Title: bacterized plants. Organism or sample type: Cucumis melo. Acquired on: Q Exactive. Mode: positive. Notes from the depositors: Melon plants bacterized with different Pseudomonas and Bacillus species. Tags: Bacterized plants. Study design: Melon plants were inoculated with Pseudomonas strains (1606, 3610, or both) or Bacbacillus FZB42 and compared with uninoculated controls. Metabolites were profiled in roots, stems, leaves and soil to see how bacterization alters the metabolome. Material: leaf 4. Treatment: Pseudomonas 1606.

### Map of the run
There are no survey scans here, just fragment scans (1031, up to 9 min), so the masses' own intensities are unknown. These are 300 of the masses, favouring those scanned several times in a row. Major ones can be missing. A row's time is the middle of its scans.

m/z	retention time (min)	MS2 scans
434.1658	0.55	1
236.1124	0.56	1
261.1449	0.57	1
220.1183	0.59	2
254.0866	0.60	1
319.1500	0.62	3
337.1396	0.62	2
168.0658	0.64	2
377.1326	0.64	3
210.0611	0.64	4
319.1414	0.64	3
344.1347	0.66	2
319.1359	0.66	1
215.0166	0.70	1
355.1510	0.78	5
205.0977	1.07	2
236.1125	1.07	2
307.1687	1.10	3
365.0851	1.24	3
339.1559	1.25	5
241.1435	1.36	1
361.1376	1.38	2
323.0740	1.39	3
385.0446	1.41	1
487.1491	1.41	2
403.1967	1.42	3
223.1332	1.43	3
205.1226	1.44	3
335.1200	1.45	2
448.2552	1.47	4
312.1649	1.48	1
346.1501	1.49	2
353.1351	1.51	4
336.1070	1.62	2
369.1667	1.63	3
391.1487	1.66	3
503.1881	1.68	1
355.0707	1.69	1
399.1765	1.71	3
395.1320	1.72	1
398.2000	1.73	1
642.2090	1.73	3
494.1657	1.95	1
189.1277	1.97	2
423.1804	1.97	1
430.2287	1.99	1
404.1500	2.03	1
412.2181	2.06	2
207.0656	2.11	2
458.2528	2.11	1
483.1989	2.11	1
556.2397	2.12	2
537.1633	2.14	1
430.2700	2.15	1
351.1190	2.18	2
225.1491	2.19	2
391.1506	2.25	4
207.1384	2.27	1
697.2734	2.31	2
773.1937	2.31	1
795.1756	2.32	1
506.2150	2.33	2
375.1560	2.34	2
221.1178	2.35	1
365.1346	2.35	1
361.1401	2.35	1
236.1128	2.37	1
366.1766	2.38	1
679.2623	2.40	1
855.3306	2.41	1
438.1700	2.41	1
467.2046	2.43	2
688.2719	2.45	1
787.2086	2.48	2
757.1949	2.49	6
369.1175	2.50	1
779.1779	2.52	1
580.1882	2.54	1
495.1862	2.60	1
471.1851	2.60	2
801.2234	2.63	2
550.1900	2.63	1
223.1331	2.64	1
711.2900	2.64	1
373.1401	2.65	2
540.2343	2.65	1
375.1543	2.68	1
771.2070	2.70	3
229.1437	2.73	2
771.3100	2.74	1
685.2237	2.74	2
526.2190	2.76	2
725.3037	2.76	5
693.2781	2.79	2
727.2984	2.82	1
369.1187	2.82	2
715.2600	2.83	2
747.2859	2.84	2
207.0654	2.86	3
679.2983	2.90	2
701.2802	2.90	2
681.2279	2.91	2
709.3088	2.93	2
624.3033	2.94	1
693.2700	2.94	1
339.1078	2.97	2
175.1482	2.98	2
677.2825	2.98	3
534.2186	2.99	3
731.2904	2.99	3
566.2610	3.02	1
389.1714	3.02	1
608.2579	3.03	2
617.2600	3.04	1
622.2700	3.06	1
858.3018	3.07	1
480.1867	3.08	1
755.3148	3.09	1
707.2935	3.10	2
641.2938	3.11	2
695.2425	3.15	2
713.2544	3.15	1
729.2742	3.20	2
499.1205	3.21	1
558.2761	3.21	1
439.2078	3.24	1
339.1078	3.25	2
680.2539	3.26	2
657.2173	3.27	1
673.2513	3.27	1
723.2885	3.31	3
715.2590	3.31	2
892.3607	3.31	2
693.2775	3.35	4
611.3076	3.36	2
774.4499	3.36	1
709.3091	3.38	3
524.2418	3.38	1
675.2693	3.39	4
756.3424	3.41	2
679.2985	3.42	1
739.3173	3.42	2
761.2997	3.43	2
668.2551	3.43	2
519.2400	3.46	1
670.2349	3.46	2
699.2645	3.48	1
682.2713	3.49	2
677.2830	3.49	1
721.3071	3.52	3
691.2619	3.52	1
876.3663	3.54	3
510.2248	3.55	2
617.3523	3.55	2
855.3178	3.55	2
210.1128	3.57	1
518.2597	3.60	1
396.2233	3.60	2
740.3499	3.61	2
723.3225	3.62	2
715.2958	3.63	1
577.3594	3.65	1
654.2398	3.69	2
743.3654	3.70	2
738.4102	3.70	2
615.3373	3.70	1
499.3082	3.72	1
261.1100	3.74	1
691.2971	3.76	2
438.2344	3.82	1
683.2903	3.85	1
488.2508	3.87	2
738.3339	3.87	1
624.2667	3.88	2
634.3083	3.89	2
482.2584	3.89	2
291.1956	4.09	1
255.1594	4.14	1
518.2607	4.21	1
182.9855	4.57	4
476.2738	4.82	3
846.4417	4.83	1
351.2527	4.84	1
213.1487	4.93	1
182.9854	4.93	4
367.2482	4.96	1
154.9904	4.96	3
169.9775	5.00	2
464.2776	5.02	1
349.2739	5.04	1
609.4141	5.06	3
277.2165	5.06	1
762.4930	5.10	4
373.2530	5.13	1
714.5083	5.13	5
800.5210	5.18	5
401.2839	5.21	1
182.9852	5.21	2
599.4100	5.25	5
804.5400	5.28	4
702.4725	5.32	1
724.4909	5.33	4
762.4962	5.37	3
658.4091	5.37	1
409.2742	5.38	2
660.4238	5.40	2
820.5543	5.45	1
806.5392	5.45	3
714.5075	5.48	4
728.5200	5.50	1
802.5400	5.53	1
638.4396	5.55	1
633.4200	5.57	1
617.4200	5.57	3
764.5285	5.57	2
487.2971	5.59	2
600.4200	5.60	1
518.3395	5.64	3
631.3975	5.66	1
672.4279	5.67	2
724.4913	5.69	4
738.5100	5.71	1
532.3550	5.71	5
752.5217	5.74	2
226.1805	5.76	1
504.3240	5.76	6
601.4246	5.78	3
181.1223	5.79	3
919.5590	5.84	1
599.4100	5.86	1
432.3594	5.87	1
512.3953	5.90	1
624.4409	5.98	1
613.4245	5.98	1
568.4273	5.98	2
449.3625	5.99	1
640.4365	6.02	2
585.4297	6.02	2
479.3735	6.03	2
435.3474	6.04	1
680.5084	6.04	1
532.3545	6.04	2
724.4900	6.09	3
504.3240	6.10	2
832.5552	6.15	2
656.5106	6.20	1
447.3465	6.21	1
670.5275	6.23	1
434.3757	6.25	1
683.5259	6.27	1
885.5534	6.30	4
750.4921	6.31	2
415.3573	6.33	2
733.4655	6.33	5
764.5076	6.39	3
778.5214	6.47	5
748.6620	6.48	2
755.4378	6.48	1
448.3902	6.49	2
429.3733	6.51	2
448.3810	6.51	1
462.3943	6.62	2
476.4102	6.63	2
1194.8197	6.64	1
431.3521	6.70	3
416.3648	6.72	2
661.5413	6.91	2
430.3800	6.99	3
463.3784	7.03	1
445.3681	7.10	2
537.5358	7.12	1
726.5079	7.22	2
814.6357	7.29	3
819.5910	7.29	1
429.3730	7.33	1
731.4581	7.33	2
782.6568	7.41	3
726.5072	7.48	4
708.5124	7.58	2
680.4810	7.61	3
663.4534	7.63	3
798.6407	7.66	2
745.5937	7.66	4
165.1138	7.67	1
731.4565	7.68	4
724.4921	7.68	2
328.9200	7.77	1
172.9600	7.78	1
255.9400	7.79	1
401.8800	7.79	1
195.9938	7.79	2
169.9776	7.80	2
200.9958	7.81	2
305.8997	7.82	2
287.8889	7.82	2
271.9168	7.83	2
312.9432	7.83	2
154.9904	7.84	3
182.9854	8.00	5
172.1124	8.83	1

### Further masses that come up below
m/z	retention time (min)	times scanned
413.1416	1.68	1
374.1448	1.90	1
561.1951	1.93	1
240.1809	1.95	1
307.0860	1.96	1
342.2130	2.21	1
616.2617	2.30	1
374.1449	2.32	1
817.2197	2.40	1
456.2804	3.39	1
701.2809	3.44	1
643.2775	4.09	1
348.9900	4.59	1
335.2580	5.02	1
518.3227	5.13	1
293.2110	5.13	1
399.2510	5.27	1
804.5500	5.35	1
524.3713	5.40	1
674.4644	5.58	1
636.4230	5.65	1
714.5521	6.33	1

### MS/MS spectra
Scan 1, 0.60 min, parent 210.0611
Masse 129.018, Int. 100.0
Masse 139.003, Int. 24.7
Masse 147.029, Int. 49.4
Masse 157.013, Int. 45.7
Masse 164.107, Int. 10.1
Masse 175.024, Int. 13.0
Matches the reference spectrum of Citric acid. Formula C6H8O7, ion [M+NH4]+, structure O=C(O)CC(O)(CC(=O)O)C(=O)O.
Peak formulas, by exact mass:
m/z 129.018 C5H5O4+
m/z 147.029 C5H7O5+
m/z 157.013 C6H5O5+
m/z 175.024 C6H7O6+

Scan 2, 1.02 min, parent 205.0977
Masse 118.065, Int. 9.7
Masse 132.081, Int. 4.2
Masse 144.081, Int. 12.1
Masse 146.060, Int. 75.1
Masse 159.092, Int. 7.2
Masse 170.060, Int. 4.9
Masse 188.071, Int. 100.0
Tryptophan, C11H12N2O2, [M+H]+, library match (level 2). SMILES NC(Cc1c[nH]c2ccccc12)C(=O)O Ambiguous: O=C(O)CNCc1c[nH]c2ccccc12 fits too.
Peak formulas, by exact mass:
m/z 118.065 C8H8N+
m/z 132.081 C9H10N+
m/z 144.081 C10H10N+
m/z 146.060 C9H8NO+
m/z 159.092 C10H11N2+
m/z 170.060 C11H8NO+
m/z 188.071 C11H10NO2+

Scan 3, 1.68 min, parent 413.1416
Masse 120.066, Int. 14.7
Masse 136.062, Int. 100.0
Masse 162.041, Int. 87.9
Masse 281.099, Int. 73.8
Likely N6-Threonylcarbamoyladenosine, CC(O)C(NC(=O)Nc1ncnc2c1ncn2C1OC(CO)C(O)C1O)C(=O)O (C15H20N6O8, [M+H]+). Confidence 0.76. Class: Purine nucleosides.
Chance of each structure for C15H20N6O8 [M+H]+:
N6-Threonylcarbamoyladenosine, CC(O)C(NC(=O)Nc1ncnc2c1ncn2C1OC(CO)C(O)C1O)C(=O)O, p=0.76
something else, p=0.24
Peak formulas, by exact mass:
m/z 120.066 C4H10NO3+ from *NC(C(=O)O)C(C)O
m/z 136.062 C5H6N5+ protonated adenine
m/z 162.041 C6H4N5O+
m/z 281.099 C10H13N6O4+ from *n1cnc2c(NC(=O)NC(C(=O)O)C(C)O)ncnc21

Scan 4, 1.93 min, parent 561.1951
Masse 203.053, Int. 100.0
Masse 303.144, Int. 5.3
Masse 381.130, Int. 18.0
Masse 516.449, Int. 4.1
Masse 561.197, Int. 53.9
[M+Na]+ of C26H34O12; probably Tanegoside (Not validated), COc1cc(C2OCC(C(OC3OC(CO)C(O)C(O)C3O)c3ccc(O)c(OC)c3)C2CO)ccc1O or a near isomer. Confidence 0.75.
Peak formulas, by exact mass:
m/z 203.053 C6H12NaO6+
m/z 303.144 C14H23O7+
m/z 381.130 C20H22NaO6+
m/z 561.197 C26H34NaO12+ (precursor)

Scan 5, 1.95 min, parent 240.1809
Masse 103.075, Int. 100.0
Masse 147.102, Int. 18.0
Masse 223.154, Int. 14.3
[M+NH4]+ of C10H22O5: Tetraglyme, COCCOCCOCCOCCOC. Confidence 0.97. Class: Organooxygen compounds.
Chance of each structure for C10H22O5 [M+NH4]+:
Tetraglyme, COCCOCCOCCOCCOC, p=0.97
something else, p=0.03
Peak formulas, by exact mass:
m/z 103.075 C5H11O2+ from *CCOCCOC
m/z 147.102 C7H15O3+ from *CCOCCOCCOC
m/z 223.154 C10H23O5+

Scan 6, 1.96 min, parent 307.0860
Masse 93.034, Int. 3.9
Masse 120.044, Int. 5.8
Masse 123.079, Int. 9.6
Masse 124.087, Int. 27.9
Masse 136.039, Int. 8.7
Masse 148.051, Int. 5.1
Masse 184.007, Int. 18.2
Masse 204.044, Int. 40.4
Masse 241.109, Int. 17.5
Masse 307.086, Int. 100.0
Likely Cc1cc(C)nc(NS(=O)(=O)c2ccc(NC=O)cc2)n1 (C13H14N4O3S, [M+H]+). Confidence 0.73.
Chance of each structure for C13H14N4O3S [M+H]+:
Cc1cc(C)nc(NS(=O)(=O)c2ccc(NC=O)cc2)n1, p=0.73
something else, p=0.27
Peak formulas, by exact mass:
m/z 93.034 C6H5O+
m/z 120.044 C7H6NO+ from *c1ccc(NC=O)cc1
m/z 123.079 C6H9N3+•
m/z 124.087 C6H10N3+ from *Nc1nc(C)cc(C)n1
m/z 136.039 C7H6NO2+
m/z 148.051 C7H6N3O+
m/z 184.007 C7H6NO3S+ from *S(=O)(=O)c1ccc(NC=O)cc1
m/z 204.044 C6H10N3O3S+
m/z 241.109 C13H13N4O+
m/z 307.086 C13H15N4O3S+ (precursor)

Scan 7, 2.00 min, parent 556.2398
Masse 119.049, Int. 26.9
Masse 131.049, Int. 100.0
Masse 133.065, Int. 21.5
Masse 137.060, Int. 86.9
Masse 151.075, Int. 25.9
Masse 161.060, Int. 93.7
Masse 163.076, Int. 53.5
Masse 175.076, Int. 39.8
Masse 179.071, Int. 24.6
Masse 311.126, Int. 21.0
Tentatively COc1cc(C(OC2OC(CO)C(O)C(O)C2O)C(CO)Oc2ccc(C=CCO)cc2OC)ccc1O or a related isomer (C26H34O12, [M+NH4]+). Confidence 0.53.
Peak formulas, by exact mass:
m/z 119.049 C8H7O+
m/z 131.049 C9H7O+
m/z 133.065 C9H9O+
m/z 137.060 C8H9O2+
m/z 151.075 C9H11O2+
m/z 161.060 C10H9O2+
m/z 163.076 C10H11O2+
m/z 175.076 C11H11O2+
m/z 179.071 C10H11O3+

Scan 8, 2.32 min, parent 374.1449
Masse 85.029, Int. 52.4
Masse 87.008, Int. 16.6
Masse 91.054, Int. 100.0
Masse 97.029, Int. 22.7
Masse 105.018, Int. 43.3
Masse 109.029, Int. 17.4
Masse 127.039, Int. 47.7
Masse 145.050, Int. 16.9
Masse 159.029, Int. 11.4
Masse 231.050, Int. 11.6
Tentatively O=C(O)CC(=O)OCC1OC(OCc2ccccc2)C(O)C(O)C1O or a related isomer (C16H20O9, [M+NH4]+). Confidence 0.56.
Peak formulas, by exact mass:
m/z 85.029 C4H5O2+
m/z 87.008 C3H3O3+
m/z 91.054 C7H7+
m/z 97.029 C5H5O2+
m/z 105.018 C3H5O4+
m/z 109.029 C6H5O2+
m/z 127.039 C6H7O3+
m/z 145.050 C6H9O4+
m/z 159.029 C6H7O5+
m/z 231.050 C9H11O7+

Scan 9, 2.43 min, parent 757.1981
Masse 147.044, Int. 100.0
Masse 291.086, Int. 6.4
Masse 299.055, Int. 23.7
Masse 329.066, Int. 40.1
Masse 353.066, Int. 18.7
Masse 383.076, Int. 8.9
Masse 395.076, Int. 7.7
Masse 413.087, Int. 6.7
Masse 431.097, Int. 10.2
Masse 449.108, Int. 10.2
Tentative: Isoorientin-2''-O-(6'''-(E)-P-coumaroyl)-glucoside (C36H36O18, [M+H]+), O=C(C=Cc1ccc(O)cc1)OCC1OC(OC2C(c3c(O)cc4oc(-c5ccc(O)c(O)c5)cc(=O)c4c3O)OC(CO)C(O)C2O)C(O)C(O)C1O, or a close isomer.
Peak formulas, by exact mass:
m/z 147.044 C9H7O2+
m/z 291.086 C15H15O6+
m/z 299.055 C16H11O6+
m/z 329.066 C17H13O7+
m/z 353.066 C19H13O7+
m/z 383.076 C20H15O8+
m/z 413.087 C21H17O9+
m/z 449.108 C21H21O11+

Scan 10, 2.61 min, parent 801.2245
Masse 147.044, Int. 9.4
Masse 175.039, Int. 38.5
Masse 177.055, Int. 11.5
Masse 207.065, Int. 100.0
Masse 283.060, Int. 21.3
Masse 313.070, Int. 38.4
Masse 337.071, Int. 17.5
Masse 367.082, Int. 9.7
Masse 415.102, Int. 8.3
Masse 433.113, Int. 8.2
Tentatively 6'''-O-Sinapoylsaponarin, COc1cc(C=CC(=O)OCC2OC(Oc3cc4oc(-c5ccc(O)cc5)cc(=O)c4c(O)c3C3OC(CO)C(O)C(O)C3O)C(O)C(O)C2O)cc(OC)c1O or a related isomer (C38H40O19, [M+H]+). Confidence 0.52.
Chance of each structure for C38H40O19 [M+H]+:
6'''-O-Sinapoylsaponarin, COc1cc(C=CC(=O)OCC2OC(Oc3cc4oc(-c5ccc(O)cc5)cc(=O)c4c(O)c3C3OC(CO)C(O)C(O)C3O)C(O)C(O)C2O)cc(OC)c1O, p=0.15
2''-O-(6-sinapoylglucosyl)isovitexin, COc1cc(C=CC(=O)OCC2OC(OC3C(c4c(O)cc5oc(-c6ccc(O)cc6)cc(=O)c5c4O)OC(CO)C(O)C3O)C(O)C(O)C2O)cc(OC)c1O, p=0.09
something else, p=0.76
Peak formulas, by exact mass:
m/z 147.044 C9H7O2+
m/z 175.039 C10H7O3+
m/z 177.055 C10H9O3+
m/z 207.065 C11H11O4+
m/z 283.060 C16H11O5+
m/z 313.070 C17H13O6+
m/z 337.071 C19H13O6+
m/z 367.082 C20H15O7+
m/z 415.102 C21H19O9+
m/z 433.113 C21H21O10+

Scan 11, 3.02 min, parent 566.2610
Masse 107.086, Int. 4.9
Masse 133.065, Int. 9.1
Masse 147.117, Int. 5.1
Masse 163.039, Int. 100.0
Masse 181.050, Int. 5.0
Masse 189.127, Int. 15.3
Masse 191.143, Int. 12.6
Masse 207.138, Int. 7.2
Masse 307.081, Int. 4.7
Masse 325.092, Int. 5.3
Tentatively CC(=O)C=CC1=C(C)C(O)C(OC2OC(COC(=O)C=Cc3ccc(O)c(O)c3)C(O)C(O)C2O)CC1(C)C or a related isomer (C28H36O11, [M+NH4]+). Confidence 0.51.
Chance of each structure for C28H36O11 [M+NH4]+:
CC(=O)C=CC1=C(C)C(O)C(OC2OC(COC(=O)C=Cc3ccc(O)c(O)c3)C(O)C(O)C2O)CC1(C)C, p=0.27
CC1=CC(=O)CC(C)(C)C1(O)C=CC(C)OC1OC(COC(=O)C=Cc2ccc(O)c(O)c2)C(O)C(O)C1O, p=0.25
something else, p=0.48
Peak formulas, by exact mass:
m/z 107.086 C8H11+
m/z 133.065 C9H9O+
m/z 147.117 C11H15+
m/z 163.039 C9H7O3+
m/z 181.050 C9H9O4+
m/z 189.127 C13H17O+
m/z 191.143 C13H19O+
m/z 207.138 C13H19O2+
m/z 307.081 C15H15O7+
m/z 325.092 C15H17O8+

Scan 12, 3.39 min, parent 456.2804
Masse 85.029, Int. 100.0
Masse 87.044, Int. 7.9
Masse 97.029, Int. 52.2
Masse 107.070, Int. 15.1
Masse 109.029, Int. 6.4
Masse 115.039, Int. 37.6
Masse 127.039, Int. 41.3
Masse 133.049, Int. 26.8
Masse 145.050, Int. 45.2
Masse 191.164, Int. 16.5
Tentatively CCCCCCCCOC1OC(COC2OC(C)C(O)C(O)C2O)C(O)C(O)C1O or a related isomer (C20H38O10, [M+NH4]+). Confidence 0.52.
Peak formulas, by exact mass:
m/z 85.029 C4H5O2+
m/z 87.044 C4H7O2+
m/z 97.029 C5H5O2+
m/z 107.070 C4H11O3+
m/z 109.029 C6H5O2+
m/z 115.039 C5H7O3+
m/z 127.039 C6H7O3+
m/z 133.049 C5H9O4+
m/z 145.050 C6H9O4+
m/z 191.164 C10H23O3+

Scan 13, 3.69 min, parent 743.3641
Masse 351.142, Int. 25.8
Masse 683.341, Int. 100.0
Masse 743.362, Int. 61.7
Tentatively Cucurbitacin B 2-O-beta-D-glucoside, CC(=O)OC(C)(C)C=CC(=O)C(C)(O)C1C(O)CC2(C)C3CC=C4C(CC(OC5OC(CO)C(O)C(O)C5O)C(=O)C4(C)C)C3(C)C(=O)CC12C or a related isomer (C38H56O13, [M+Na]+). Confidence 0.58.
Peak formulas, by exact mass:
m/z 351.142 C16H24NaO7+
m/z 683.341 C36H52NaO11+
m/z 743.362 C38H56NaO13+ (precursor)

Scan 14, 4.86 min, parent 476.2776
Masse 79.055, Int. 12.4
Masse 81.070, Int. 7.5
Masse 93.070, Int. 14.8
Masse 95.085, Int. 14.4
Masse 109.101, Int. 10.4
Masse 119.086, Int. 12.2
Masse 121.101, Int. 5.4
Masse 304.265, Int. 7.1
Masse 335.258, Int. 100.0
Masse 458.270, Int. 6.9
LPE 18:3, C23H42NO7P, [M+H]+; lysophosphatidylethanolamine by its class-specific fragments.
Peak formulas, by exact mass:
m/z 79.055 C6H7+
m/z 81.070 C6H9+
m/z 93.070 C7H9+
m/z 95.085 C7H11+
m/z 109.101 C8H13+
m/z 119.086 C9H11+
m/z 121.101 C9H13+
m/z 304.265 C20H34NO+
m/z 335.258 C21H35O3+

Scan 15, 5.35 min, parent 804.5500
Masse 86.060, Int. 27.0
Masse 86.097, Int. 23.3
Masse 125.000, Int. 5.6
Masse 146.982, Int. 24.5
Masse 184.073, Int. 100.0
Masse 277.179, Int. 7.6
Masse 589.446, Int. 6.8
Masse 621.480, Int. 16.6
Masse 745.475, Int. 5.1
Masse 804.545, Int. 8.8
Probably PC 38:7, C46H78NO8P, as [M+H]+. Confidence 0.90.
Peak formulas, by exact mass:
m/z 86.060 C4H8NO+
m/z 86.097 C5H12N+
m/z 125.000 C2H6O4P+
m/z 184.073 C5H15NO4P+
m/z 277.179 C17H25O3+
m/z 804.545 C46H79NO8P+ (precursor)

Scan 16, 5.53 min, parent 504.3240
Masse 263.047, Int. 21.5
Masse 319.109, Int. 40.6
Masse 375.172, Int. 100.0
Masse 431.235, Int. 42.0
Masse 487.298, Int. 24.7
[M+NH4]+ of C29H43O4P; best candidate, uncertain: CC(C)(C)c1cc2c(c(C(C)(C)C)c1)OP(=O)(O)Oc1c(cc(C(C)(C)C)cc1C(C)(C)C)C2. Confidence 0.63.
Chance of each structure for C29H43O4P [M+NH4]+:
CC(C)(C)c1cc2c(c(C(C)(C)C)c1)OP(=O)(O)Oc1c(cc(C(C)(C)C)cc1C(C)(C)C)C2, p=0.63
something else, p=0.37
Peak formulas, by exact mass:
m/z 263.047 C13H12O4P+
m/z 319.109 C17H20O4P+
m/z 375.172 C21H28O4P+
m/z 431.235 C25H36O4P+
m/z 487.298 C29H44O4P+

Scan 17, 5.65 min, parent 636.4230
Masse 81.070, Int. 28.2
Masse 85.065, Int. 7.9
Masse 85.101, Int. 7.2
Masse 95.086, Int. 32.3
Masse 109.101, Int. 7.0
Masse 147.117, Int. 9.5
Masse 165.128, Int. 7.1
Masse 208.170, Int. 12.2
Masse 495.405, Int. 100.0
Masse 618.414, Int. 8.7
A weak lead: PE 27:1;O, C32H62NO9P, [M+H]+. Confidence 0.71.
Peak formulas, by exact mass:
m/z 81.070 C6H9+
m/z 85.065 C5H9O+
m/z 85.101 C6H13+
m/z 95.086 C7H11+
m/z 109.101 C8H13+
m/z 147.117 C11H15+
m/z 165.128 C11H17O+
m/z 208.170 C13H22NO+
m/z 495.405 C30H55O5+
m/z 618.414 C32H61NO8P+

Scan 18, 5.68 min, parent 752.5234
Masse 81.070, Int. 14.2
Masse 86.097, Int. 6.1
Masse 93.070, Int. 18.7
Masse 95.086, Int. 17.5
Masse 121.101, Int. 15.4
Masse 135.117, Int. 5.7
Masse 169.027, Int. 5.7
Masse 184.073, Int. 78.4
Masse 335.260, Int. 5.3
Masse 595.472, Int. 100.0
PC 34:5, C42H74NO8P, [M+H]+; phosphatidylcholine by its class-specific fragments.
Peak formulas, by exact mass:
m/z 81.070 C6H9+
m/z 86.097 C5H12N+
m/z 93.070 C7H9+
m/z 95.086 C7H11+
m/z 121.101 C9H13+
m/z 135.117 C10H15+
m/z 169.027 C4H10O5P+
m/z 184.073 C5H15NO4P+

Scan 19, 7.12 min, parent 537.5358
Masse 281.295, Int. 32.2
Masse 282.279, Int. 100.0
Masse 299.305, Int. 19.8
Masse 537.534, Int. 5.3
[M+H]+ of C34H68N2O2; probably N-[2-(hexadecanoylamino)ethyl]hexadecanamide, CCCCCCCCCCCCCCCC(=O)NCCNC(=O)CCCCCCCCCCCCCCC or a near isomer. Confidence 0.73.
Peak formulas, by exact mass:
m/z 281.295 C18H37N2+
m/z 282.279 C18H36NO+
m/z 299.305 C18H39N2O+
m/z 537.534 C34H69N2O2+ (precursor)

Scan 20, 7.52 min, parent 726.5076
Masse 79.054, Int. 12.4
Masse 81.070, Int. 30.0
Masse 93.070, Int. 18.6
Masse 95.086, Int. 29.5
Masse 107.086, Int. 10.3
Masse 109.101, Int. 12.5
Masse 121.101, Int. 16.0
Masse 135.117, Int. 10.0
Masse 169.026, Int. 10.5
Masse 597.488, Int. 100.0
Tentatively CCC=CCC=CCC=CCCCCCCCC(=O)OC(COC(=O)CCCCCCCC=CCC=CCCCCC)COP(=O)(O)OC or a related isomer (C40H69O8P, [M+NH4]+). Confidence 0.66.
Peak formulas, by exact mass:
m/z 79.054 C6H7+
m/z 81.070 C6H9+
m/z 93.070 C7H9+
m/z 95.086 C7H11+
m/z 107.086 C8H11+
m/z 109.101 C8H13+
m/z 121.101 C9H13+
m/z 135.117 C10H15+
m/z 169.026 C4H10O5P+

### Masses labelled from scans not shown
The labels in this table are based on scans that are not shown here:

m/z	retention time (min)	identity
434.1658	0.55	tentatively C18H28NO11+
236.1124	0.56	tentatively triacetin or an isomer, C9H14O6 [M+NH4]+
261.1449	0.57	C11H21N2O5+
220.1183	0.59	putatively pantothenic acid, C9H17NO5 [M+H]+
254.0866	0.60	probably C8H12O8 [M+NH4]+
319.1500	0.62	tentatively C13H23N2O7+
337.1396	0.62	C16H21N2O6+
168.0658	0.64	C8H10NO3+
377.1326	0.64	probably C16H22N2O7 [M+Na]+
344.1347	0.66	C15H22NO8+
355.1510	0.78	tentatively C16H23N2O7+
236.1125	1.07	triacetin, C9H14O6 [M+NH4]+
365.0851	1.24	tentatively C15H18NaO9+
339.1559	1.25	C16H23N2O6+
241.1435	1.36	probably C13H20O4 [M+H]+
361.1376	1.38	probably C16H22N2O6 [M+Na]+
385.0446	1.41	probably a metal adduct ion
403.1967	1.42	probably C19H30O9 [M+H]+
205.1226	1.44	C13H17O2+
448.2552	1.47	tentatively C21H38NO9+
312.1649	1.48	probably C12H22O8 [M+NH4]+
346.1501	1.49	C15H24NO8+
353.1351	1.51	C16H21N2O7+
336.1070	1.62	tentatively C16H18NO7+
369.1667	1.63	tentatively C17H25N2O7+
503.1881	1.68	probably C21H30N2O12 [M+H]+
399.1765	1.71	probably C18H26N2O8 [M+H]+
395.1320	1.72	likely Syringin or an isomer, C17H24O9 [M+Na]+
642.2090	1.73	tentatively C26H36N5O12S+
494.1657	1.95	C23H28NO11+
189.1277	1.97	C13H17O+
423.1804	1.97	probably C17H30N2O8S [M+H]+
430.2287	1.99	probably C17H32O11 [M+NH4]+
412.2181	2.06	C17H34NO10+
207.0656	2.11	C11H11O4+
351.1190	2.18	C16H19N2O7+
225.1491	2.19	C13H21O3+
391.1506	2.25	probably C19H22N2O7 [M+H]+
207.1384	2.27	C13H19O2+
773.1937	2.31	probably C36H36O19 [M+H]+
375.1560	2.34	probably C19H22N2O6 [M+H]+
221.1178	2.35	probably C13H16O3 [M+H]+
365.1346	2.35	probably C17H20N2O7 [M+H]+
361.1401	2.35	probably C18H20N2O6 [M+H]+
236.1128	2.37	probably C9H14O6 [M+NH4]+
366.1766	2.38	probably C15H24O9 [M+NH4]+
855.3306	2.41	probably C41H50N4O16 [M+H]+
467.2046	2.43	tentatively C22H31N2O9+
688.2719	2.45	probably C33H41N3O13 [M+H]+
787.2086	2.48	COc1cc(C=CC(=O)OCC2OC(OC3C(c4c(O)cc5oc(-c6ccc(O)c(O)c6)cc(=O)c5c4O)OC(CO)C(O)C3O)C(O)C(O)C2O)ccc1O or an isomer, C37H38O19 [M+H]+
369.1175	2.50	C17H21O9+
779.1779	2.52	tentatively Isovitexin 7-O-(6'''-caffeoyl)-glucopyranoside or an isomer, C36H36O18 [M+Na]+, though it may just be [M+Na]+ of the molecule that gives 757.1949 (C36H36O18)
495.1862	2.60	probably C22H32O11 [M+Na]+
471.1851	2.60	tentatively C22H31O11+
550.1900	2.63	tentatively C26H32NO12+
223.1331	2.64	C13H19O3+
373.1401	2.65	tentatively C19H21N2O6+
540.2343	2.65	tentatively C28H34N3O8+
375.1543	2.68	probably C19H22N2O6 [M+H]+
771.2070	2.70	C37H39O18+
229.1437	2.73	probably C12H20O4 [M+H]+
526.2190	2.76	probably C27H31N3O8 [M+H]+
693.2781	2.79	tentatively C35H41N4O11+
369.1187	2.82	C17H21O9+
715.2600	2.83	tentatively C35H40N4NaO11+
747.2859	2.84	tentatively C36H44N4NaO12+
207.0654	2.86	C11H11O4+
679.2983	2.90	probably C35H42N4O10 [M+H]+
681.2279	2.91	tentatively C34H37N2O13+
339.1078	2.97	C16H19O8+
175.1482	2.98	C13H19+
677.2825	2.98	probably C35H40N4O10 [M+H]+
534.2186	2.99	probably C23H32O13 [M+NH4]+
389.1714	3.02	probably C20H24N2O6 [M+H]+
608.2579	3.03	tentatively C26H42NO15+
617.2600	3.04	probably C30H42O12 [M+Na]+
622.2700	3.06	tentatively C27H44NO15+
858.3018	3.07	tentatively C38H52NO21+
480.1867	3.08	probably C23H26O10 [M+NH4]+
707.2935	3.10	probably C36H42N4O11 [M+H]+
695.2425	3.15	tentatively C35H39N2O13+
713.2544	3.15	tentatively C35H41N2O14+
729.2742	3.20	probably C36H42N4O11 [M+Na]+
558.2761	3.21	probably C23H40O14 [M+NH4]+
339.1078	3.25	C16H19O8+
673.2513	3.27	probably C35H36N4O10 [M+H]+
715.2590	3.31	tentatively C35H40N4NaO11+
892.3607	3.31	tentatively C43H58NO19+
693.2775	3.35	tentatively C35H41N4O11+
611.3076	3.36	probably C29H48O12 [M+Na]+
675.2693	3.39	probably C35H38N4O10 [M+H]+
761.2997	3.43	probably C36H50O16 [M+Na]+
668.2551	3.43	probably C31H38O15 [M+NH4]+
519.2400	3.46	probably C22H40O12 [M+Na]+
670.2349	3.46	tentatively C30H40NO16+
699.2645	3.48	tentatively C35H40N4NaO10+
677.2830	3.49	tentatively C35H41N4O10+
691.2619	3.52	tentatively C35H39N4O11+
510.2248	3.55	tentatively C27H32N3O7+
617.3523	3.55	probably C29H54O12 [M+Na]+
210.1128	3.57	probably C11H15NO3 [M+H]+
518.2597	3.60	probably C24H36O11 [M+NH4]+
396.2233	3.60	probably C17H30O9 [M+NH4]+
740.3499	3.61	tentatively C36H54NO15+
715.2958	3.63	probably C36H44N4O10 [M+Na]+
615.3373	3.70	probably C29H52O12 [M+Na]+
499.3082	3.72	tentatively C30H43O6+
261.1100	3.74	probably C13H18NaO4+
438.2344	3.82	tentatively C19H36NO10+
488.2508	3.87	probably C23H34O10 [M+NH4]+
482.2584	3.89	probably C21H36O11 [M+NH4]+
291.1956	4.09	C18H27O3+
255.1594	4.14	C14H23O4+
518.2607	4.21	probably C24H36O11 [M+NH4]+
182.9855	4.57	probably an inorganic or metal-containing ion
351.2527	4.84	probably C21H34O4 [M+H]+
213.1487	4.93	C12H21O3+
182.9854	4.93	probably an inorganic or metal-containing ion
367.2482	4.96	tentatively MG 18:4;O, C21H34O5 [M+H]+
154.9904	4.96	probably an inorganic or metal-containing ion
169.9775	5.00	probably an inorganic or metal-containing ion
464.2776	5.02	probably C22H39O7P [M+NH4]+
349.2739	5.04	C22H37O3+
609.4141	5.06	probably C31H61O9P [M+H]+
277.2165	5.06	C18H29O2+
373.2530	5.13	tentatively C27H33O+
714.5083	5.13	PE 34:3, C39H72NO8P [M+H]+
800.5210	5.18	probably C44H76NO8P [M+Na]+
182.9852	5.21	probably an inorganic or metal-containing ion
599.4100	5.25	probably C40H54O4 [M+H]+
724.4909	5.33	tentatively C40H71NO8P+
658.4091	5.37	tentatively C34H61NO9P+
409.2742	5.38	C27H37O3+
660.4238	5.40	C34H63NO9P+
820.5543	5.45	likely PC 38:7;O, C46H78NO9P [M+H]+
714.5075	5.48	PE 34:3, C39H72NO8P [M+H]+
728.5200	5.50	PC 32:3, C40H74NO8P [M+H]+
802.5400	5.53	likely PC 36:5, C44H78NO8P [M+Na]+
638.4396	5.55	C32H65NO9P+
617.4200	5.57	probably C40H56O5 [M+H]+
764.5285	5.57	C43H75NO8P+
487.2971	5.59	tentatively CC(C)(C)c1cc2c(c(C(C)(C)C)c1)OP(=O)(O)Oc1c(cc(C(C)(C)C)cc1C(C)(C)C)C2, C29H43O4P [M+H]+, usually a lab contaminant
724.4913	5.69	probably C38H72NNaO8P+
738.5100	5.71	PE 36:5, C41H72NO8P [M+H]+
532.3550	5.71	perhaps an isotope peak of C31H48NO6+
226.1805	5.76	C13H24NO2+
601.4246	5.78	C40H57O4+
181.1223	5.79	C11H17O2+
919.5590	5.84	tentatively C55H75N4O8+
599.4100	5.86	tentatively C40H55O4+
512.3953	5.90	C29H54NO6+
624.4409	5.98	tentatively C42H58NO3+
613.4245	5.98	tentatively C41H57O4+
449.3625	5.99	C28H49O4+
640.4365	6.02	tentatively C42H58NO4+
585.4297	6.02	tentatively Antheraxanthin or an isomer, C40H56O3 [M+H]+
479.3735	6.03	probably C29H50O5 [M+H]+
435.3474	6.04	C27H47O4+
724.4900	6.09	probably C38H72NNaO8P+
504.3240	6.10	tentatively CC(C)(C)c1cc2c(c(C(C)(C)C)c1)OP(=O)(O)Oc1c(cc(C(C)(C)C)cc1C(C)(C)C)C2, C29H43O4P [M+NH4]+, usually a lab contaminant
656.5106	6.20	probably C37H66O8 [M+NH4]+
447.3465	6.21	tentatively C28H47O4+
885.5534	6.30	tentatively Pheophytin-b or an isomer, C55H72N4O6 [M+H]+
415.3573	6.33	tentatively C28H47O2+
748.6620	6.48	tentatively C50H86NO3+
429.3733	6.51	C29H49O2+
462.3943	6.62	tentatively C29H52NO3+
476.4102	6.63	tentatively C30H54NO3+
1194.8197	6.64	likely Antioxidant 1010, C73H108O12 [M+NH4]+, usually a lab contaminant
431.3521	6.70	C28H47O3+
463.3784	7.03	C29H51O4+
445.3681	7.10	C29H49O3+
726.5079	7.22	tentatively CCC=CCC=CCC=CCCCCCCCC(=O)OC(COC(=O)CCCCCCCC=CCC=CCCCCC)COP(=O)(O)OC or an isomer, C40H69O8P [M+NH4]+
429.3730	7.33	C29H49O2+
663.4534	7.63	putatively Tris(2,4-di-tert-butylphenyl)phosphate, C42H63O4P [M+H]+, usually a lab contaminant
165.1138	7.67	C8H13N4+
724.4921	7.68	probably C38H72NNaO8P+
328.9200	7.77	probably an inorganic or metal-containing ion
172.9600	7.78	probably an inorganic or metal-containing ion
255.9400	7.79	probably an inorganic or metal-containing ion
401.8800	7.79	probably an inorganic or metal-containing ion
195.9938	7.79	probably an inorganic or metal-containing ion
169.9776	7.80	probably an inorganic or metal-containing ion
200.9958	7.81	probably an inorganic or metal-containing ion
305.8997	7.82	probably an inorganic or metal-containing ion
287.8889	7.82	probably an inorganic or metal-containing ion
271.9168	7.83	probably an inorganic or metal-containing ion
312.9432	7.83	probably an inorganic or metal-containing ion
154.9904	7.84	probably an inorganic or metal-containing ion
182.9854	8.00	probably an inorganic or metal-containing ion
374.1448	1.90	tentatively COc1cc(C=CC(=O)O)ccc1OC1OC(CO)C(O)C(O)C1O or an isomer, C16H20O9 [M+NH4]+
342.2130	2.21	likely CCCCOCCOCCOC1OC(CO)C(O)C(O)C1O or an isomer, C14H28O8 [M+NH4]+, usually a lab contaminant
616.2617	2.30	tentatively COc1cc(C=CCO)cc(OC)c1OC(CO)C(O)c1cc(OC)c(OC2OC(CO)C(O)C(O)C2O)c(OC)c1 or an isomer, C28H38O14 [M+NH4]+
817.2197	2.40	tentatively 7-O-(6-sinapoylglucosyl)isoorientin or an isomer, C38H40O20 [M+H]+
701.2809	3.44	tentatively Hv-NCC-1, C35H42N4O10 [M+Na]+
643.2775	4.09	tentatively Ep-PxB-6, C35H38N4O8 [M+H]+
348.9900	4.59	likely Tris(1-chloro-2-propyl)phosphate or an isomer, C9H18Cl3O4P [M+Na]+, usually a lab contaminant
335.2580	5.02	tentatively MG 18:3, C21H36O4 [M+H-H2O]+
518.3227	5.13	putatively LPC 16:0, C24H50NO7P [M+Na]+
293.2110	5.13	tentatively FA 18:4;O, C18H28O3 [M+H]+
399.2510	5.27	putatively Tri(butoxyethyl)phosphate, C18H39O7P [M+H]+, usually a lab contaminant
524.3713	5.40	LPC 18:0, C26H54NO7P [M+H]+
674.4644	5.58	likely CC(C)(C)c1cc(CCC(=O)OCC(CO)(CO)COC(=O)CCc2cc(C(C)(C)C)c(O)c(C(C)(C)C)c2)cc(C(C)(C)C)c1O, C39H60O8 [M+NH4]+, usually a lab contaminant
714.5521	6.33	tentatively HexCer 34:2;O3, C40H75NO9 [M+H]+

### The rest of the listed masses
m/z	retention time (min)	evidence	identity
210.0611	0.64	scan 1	putatively Citric acid, C6H8O7 [M+NH4]+
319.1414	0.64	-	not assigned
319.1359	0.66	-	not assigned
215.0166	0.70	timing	probably [M+Na]+ of the molecule that gives 210.0611 (putatively Citric acid)
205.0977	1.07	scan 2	putatively Tryptophan or an isomer, C11H12N2O2 [M+H]+
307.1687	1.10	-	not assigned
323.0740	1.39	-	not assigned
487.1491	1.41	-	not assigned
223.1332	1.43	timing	probably [M+H-H2O]+ of the molecule that gives 241.1435 (C13H20O4)
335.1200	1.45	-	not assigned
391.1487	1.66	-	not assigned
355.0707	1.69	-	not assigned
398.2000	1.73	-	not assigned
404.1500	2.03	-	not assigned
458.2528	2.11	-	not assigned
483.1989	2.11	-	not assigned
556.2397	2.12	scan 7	tentatively COc1cc(C(OC2OC(CO)C(O)C(O)C2O)C(CO)Oc2ccc(C=CCO)cc2OC)ccc1O or an isomer, C26H34O12 [M+NH4]+
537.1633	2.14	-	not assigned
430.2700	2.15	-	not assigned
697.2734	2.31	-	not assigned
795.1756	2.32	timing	probably [M+Na]+ of the molecule that gives 773.1937 (C36H36O19)
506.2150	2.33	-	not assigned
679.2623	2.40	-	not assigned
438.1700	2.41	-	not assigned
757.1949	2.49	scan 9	tentatively Isoorientin-2''-O-(6'''-(E)-P-coumaroyl)-glucoside or an isomer, C36H36O18 [M+H]+
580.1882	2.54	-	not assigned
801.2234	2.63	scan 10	tentatively 6'''-O-Sinapoylsaponarin or an isomer, C38H40O19 [M+H]+
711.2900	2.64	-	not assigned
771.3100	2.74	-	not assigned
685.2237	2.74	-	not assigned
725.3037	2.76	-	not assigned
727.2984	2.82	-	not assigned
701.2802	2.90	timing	probably [M+Na]+ of the molecule that gives 679.2983 (C35H42N4O10)
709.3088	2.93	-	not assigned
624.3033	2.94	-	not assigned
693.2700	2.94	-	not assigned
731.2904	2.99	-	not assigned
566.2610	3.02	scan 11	tentatively CC(=O)C=CC1=C(C)C(O)C(OC2OC(COC(=O)C=Cc3ccc(O)c(O)c3)C(O)C(O)C2O)CC1(C)C or an isomer, C28H36O11 [M+NH4]+
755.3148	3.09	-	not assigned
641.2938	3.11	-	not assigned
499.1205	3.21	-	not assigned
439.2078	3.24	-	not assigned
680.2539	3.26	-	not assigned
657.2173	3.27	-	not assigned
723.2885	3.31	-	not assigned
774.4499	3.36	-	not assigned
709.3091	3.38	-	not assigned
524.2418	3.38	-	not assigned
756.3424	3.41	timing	probably [M+NH4]+ of the molecule that gives 761.2997 (C36H50O16)
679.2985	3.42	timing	probably [M+H]+ of the molecule that gives 701.2809 (tentatively Hv-NCC-1)
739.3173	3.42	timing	probably [M+H]+ of the molecule that gives 761.2997 (C36H50O16)
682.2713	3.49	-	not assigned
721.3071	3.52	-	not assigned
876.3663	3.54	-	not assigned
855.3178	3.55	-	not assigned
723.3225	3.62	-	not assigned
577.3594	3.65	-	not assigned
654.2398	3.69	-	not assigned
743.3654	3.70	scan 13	tentatively Cucurbitacin B 2-O-beta-D-glucoside or an isomer, C38H56O13 [M+Na]+
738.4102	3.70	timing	probably [M+NH4]+ of the molecule that gives 743.3654 (tentatively Cucurbitacin B 2-O-beta-D-glucoside or an isomer)
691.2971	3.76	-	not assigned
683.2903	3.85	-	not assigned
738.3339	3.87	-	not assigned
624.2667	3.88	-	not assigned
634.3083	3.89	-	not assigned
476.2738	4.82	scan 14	LPE 18:3, C23H42NO7P [M+H]+
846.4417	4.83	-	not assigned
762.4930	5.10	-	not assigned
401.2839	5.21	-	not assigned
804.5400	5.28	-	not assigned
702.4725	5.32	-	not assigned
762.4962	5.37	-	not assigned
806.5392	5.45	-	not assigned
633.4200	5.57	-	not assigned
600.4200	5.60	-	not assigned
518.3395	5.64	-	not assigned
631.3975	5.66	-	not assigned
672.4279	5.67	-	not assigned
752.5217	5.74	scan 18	PC 34:5, C42H74NO8P [M+H]+
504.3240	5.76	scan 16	tentatively CC(C)(C)c1cc2c(c(C(C)(C)C)c1)OP(=O)(O)Oc1c(cc(C(C)(C)C)cc1C(C)(C)C)C2, C29H43O4P [M+NH4]+, usually a lab contaminant
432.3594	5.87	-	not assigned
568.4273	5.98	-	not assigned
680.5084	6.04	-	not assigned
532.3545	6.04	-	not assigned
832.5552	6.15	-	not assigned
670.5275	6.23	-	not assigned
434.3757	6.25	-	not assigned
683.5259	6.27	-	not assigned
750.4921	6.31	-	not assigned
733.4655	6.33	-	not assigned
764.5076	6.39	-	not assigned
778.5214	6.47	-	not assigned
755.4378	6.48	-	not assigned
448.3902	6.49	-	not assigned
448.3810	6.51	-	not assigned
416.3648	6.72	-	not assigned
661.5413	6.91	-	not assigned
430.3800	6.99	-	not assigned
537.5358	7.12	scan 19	likely N-[2-(hexadecanoylamino)ethyl]hexadecanamide or an isomer, C34H68N2O2 [M+H]+, usually a lab contaminant
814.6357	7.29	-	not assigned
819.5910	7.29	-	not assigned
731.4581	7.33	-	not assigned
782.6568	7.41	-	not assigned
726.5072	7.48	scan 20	tentatively CCC=CCC=CCC=CCCCCCCCC(=O)OC(COC(=O)CCCCCCCC=CCC=CCCCCC)COP(=O)(O)OC or an isomer, C40H69O8P [M+NH4]+
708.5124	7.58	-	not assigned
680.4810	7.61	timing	probably [M+NH4]+ of the molecule that gives 663.4534 (putatively Tris(2,4-di-tert-butylphenyl)phosphate), usually a lab contaminant
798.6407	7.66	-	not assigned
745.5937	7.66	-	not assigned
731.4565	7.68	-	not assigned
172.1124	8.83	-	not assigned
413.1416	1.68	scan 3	likely N6-Threonylcarbamoyladenosine, C15H20N6O8 [M+H]+
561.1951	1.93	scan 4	likely Tanegoside (Not validated) or an isomer, C26H34O12 [M+Na]+
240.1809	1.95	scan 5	Tetraglyme, C10H22O5 [M+NH4]+, usually a lab contaminant
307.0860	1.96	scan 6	likely Cc1cc(C)nc(NS(=O)(=O)c2ccc(NC=O)cc2)n1, C13H14N4O3S [M+H]+
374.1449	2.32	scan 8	tentatively O=C(O)CC(=O)OCC1OC(OCc2ccccc2)C(O)C(O)C1O or an isomer, C16H20O9 [M+NH4]+
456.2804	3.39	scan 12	tentatively CCCCCCCCOC1OC(COC2OC(C)C(O)C(O)C2O)C(O)C(O)C1O or an isomer, C20H38O10 [M+NH4]+
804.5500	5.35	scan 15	likely PC 38:7, C46H78NO8P [M+H]+
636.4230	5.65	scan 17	tentatively PE 27:1;O, C32H62NO9P [M+H]+

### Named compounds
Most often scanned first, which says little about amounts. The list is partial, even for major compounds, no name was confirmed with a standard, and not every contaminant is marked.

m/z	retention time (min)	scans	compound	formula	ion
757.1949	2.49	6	tentatively Isoorientin-2''-O-(6'''-(E)-P-coumaroyl)-glucoside or an isomer	C36H36O18	[M+H]+
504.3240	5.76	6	tentatively CC(C)(C)c1cc2c(c(C(C)(C)C)c1)OP(=O)(O)Oc1c(cc(C(C)(C)C)cc1C(C)(C)C)C2, usually a lab contaminant	C29H43O4P	[M+NH4]+
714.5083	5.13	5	PE 34:3	C39H72NO8P	[M+H]+
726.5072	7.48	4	tentatively CCC=CCC=CCC=CCCCCCCCC(=O)OC(COC(=O)CCCCCCCC=CCC=CCCCCC)COP(=O)(O)OC or an isomer	C40H69O8P	[M+NH4]+
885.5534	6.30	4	tentatively Pheophytin-b or an isomer	C55H72N4O6	[M+H]+
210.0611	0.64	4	putatively Citric acid	C6H8O7	[M+NH4]+
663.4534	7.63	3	putatively Tris(2,4-di-tert-butylphenyl)phosphate, usually a lab contaminant	C42H63O4P	[M+H]+
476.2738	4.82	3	LPE 18:3	C23H42NO7P	[M+H]+
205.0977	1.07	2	putatively Tryptophan or an isomer	C11H12N2O2	[M+H]+
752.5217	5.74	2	PC 34:5	C42H74NO8P	[M+H]+
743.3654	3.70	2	tentatively Cucurbitacin B 2-O-beta-D-glucoside or an isomer	C38H56O13	[M+Na]+
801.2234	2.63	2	tentatively 6'''-O-Sinapoylsaponarin or an isomer	C38H40O19	[M+H]+
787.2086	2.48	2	COc1cc(C=CC(=O)OCC2OC(OC3C(c4c(O)cc5oc(-c6ccc(O)c(O)c6)cc(=O)c5c4O)OC(CO)C(O)C3O)C(O)C(O)C2O)ccc1O or an isomer	C37H38O19	[M+H]+
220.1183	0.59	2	putatively pantothenic acid	C9H17NO5	[M+H]+
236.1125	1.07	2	triacetin	C9H14O6	[M+NH4]+
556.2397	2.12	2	tentatively COc1cc(C(OC2OC(CO)C(O)C(O)C2O)C(CO)Oc2ccc(C=CCO)cc2OC)ccc1O or an isomer	C26H34O12	[M+NH4]+
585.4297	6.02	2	tentatively Antheraxanthin or an isomer	C40H56O3	[M+H]+
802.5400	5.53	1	likely PC 36:5	C44H78NO8P	[M+Na]+
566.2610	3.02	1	tentatively CC(=O)C=CC1=C(C)C(O)C(OC2OC(COC(=O)C=Cc3ccc(O)c(O)c3)C(O)C(O)C2O)CC1(C)C or an isomer	C28H36O11	[M+NH4]+
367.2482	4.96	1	tentatively MG 18:4;O	C21H34O5	[M+H]+
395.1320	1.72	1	likely Syringin or an isomer	C17H24O9	[M+Na]+
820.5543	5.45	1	likely PC 38:7;O	C46H78NO9P	[M+H]+
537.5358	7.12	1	likely N-[2-(hexadecanoylamino)ethyl]hexadecanamide or an isomer, usually a lab contaminant	C34H68N2O2	[M+H]+
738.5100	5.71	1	PE 36:5	C41H72NO8P	[M+H]+
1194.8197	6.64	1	likely Antioxidant 1010, usually a lab contaminant	C73H108O12	[M+NH4]+
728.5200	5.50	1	PC 32:3	C40H74NO8P	[M+H]+
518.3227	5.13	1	putatively LPC 16:0	C24H50NO7P	[M+Na]+
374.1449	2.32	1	tentatively O=C(O)CC(=O)OCC1OC(OCc2ccccc2)C(O)C(O)C1O or an isomer	C16H20O9	[M+NH4]+
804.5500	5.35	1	likely PC 38:7	C46H78NO8P	[M+H]+
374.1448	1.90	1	tentatively COc1cc(C=CC(=O)O)ccc1OC1OC(CO)C(O)C(O)C1O or an isomer	C16H20O9	[M+NH4]+
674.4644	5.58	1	likely CC(C)(C)c1cc(CCC(=O)OCC(CO)(CO)COC(=O)CCc2cc(C(C)(C)C)c(O)c(C(C)(C)C)c2)cc(C(C)(C)C)c1O, usually a lab contaminant	C39H60O8	[M+NH4]+
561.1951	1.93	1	likely Tanegoside (Not validated) or an isomer	C26H34O12	[M+Na]+
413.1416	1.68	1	likely N6-Threonylcarbamoyladenosine	C15H20N6O8	[M+H]+
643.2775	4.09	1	tentatively Ep-PxB-6	C35H38N4O8	[M+H]+
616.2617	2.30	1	tentatively COc1cc(C=CCO)cc(OC)c1OC(CO)C(O)c1cc(OC)c(OC2OC(CO)C(O)C(O)C2O)c(OC)c1 or an isomer	C28H38O14	[M+NH4]+
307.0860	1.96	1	likely Cc1cc(C)nc(NS(=O)(=O)c2ccc(NC=O)cc2)n1	C13H14N4O3S	[M+H]+
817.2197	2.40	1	tentatively 7-O-(6-sinapoylglucosyl)isoorientin or an isomer	C38H40O20	[M+H]+
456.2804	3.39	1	tentatively CCCCCCCCOC1OC(COC2OC(C)C(O)C(O)C2O)C(O)C(O)C1O or an isomer	C20H38O10	[M+NH4]+
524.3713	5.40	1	LPC 18:0	C26H54NO7P	[M+H]+
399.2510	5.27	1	putatively Tri(butoxyethyl)phosphate, usually a lab contaminant	C18H39O7P	[M+H]+
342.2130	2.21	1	likely CCCCOCCOCCOC1OC(CO)C(O)C(O)C1O or an isomer, usually a lab contaminant	C14H28O8	[M+NH4]+
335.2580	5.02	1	tentatively MG 18:3	C21H36O4	[M+H-H2O]+
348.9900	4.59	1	likely Tris(1-chloro-2-propyl)phosphate or an isomer, usually a lab contaminant	C9H18Cl3O4P	[M+Na]+
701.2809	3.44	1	tentatively Hv-NCC-1	C35H42N4O10	[M+Na]+
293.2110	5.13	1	tentatively FA 18:4;O	C18H28O3	[M+H]+
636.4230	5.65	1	tentatively PE 27:1;O	C32H62NO9P	[M+H]+
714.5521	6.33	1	tentatively HexCer 34:2;O3	C40H75NO9	[M+H]+
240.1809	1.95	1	Tetraglyme, usually a lab contaminant	C10H22O5	[M+NH4]+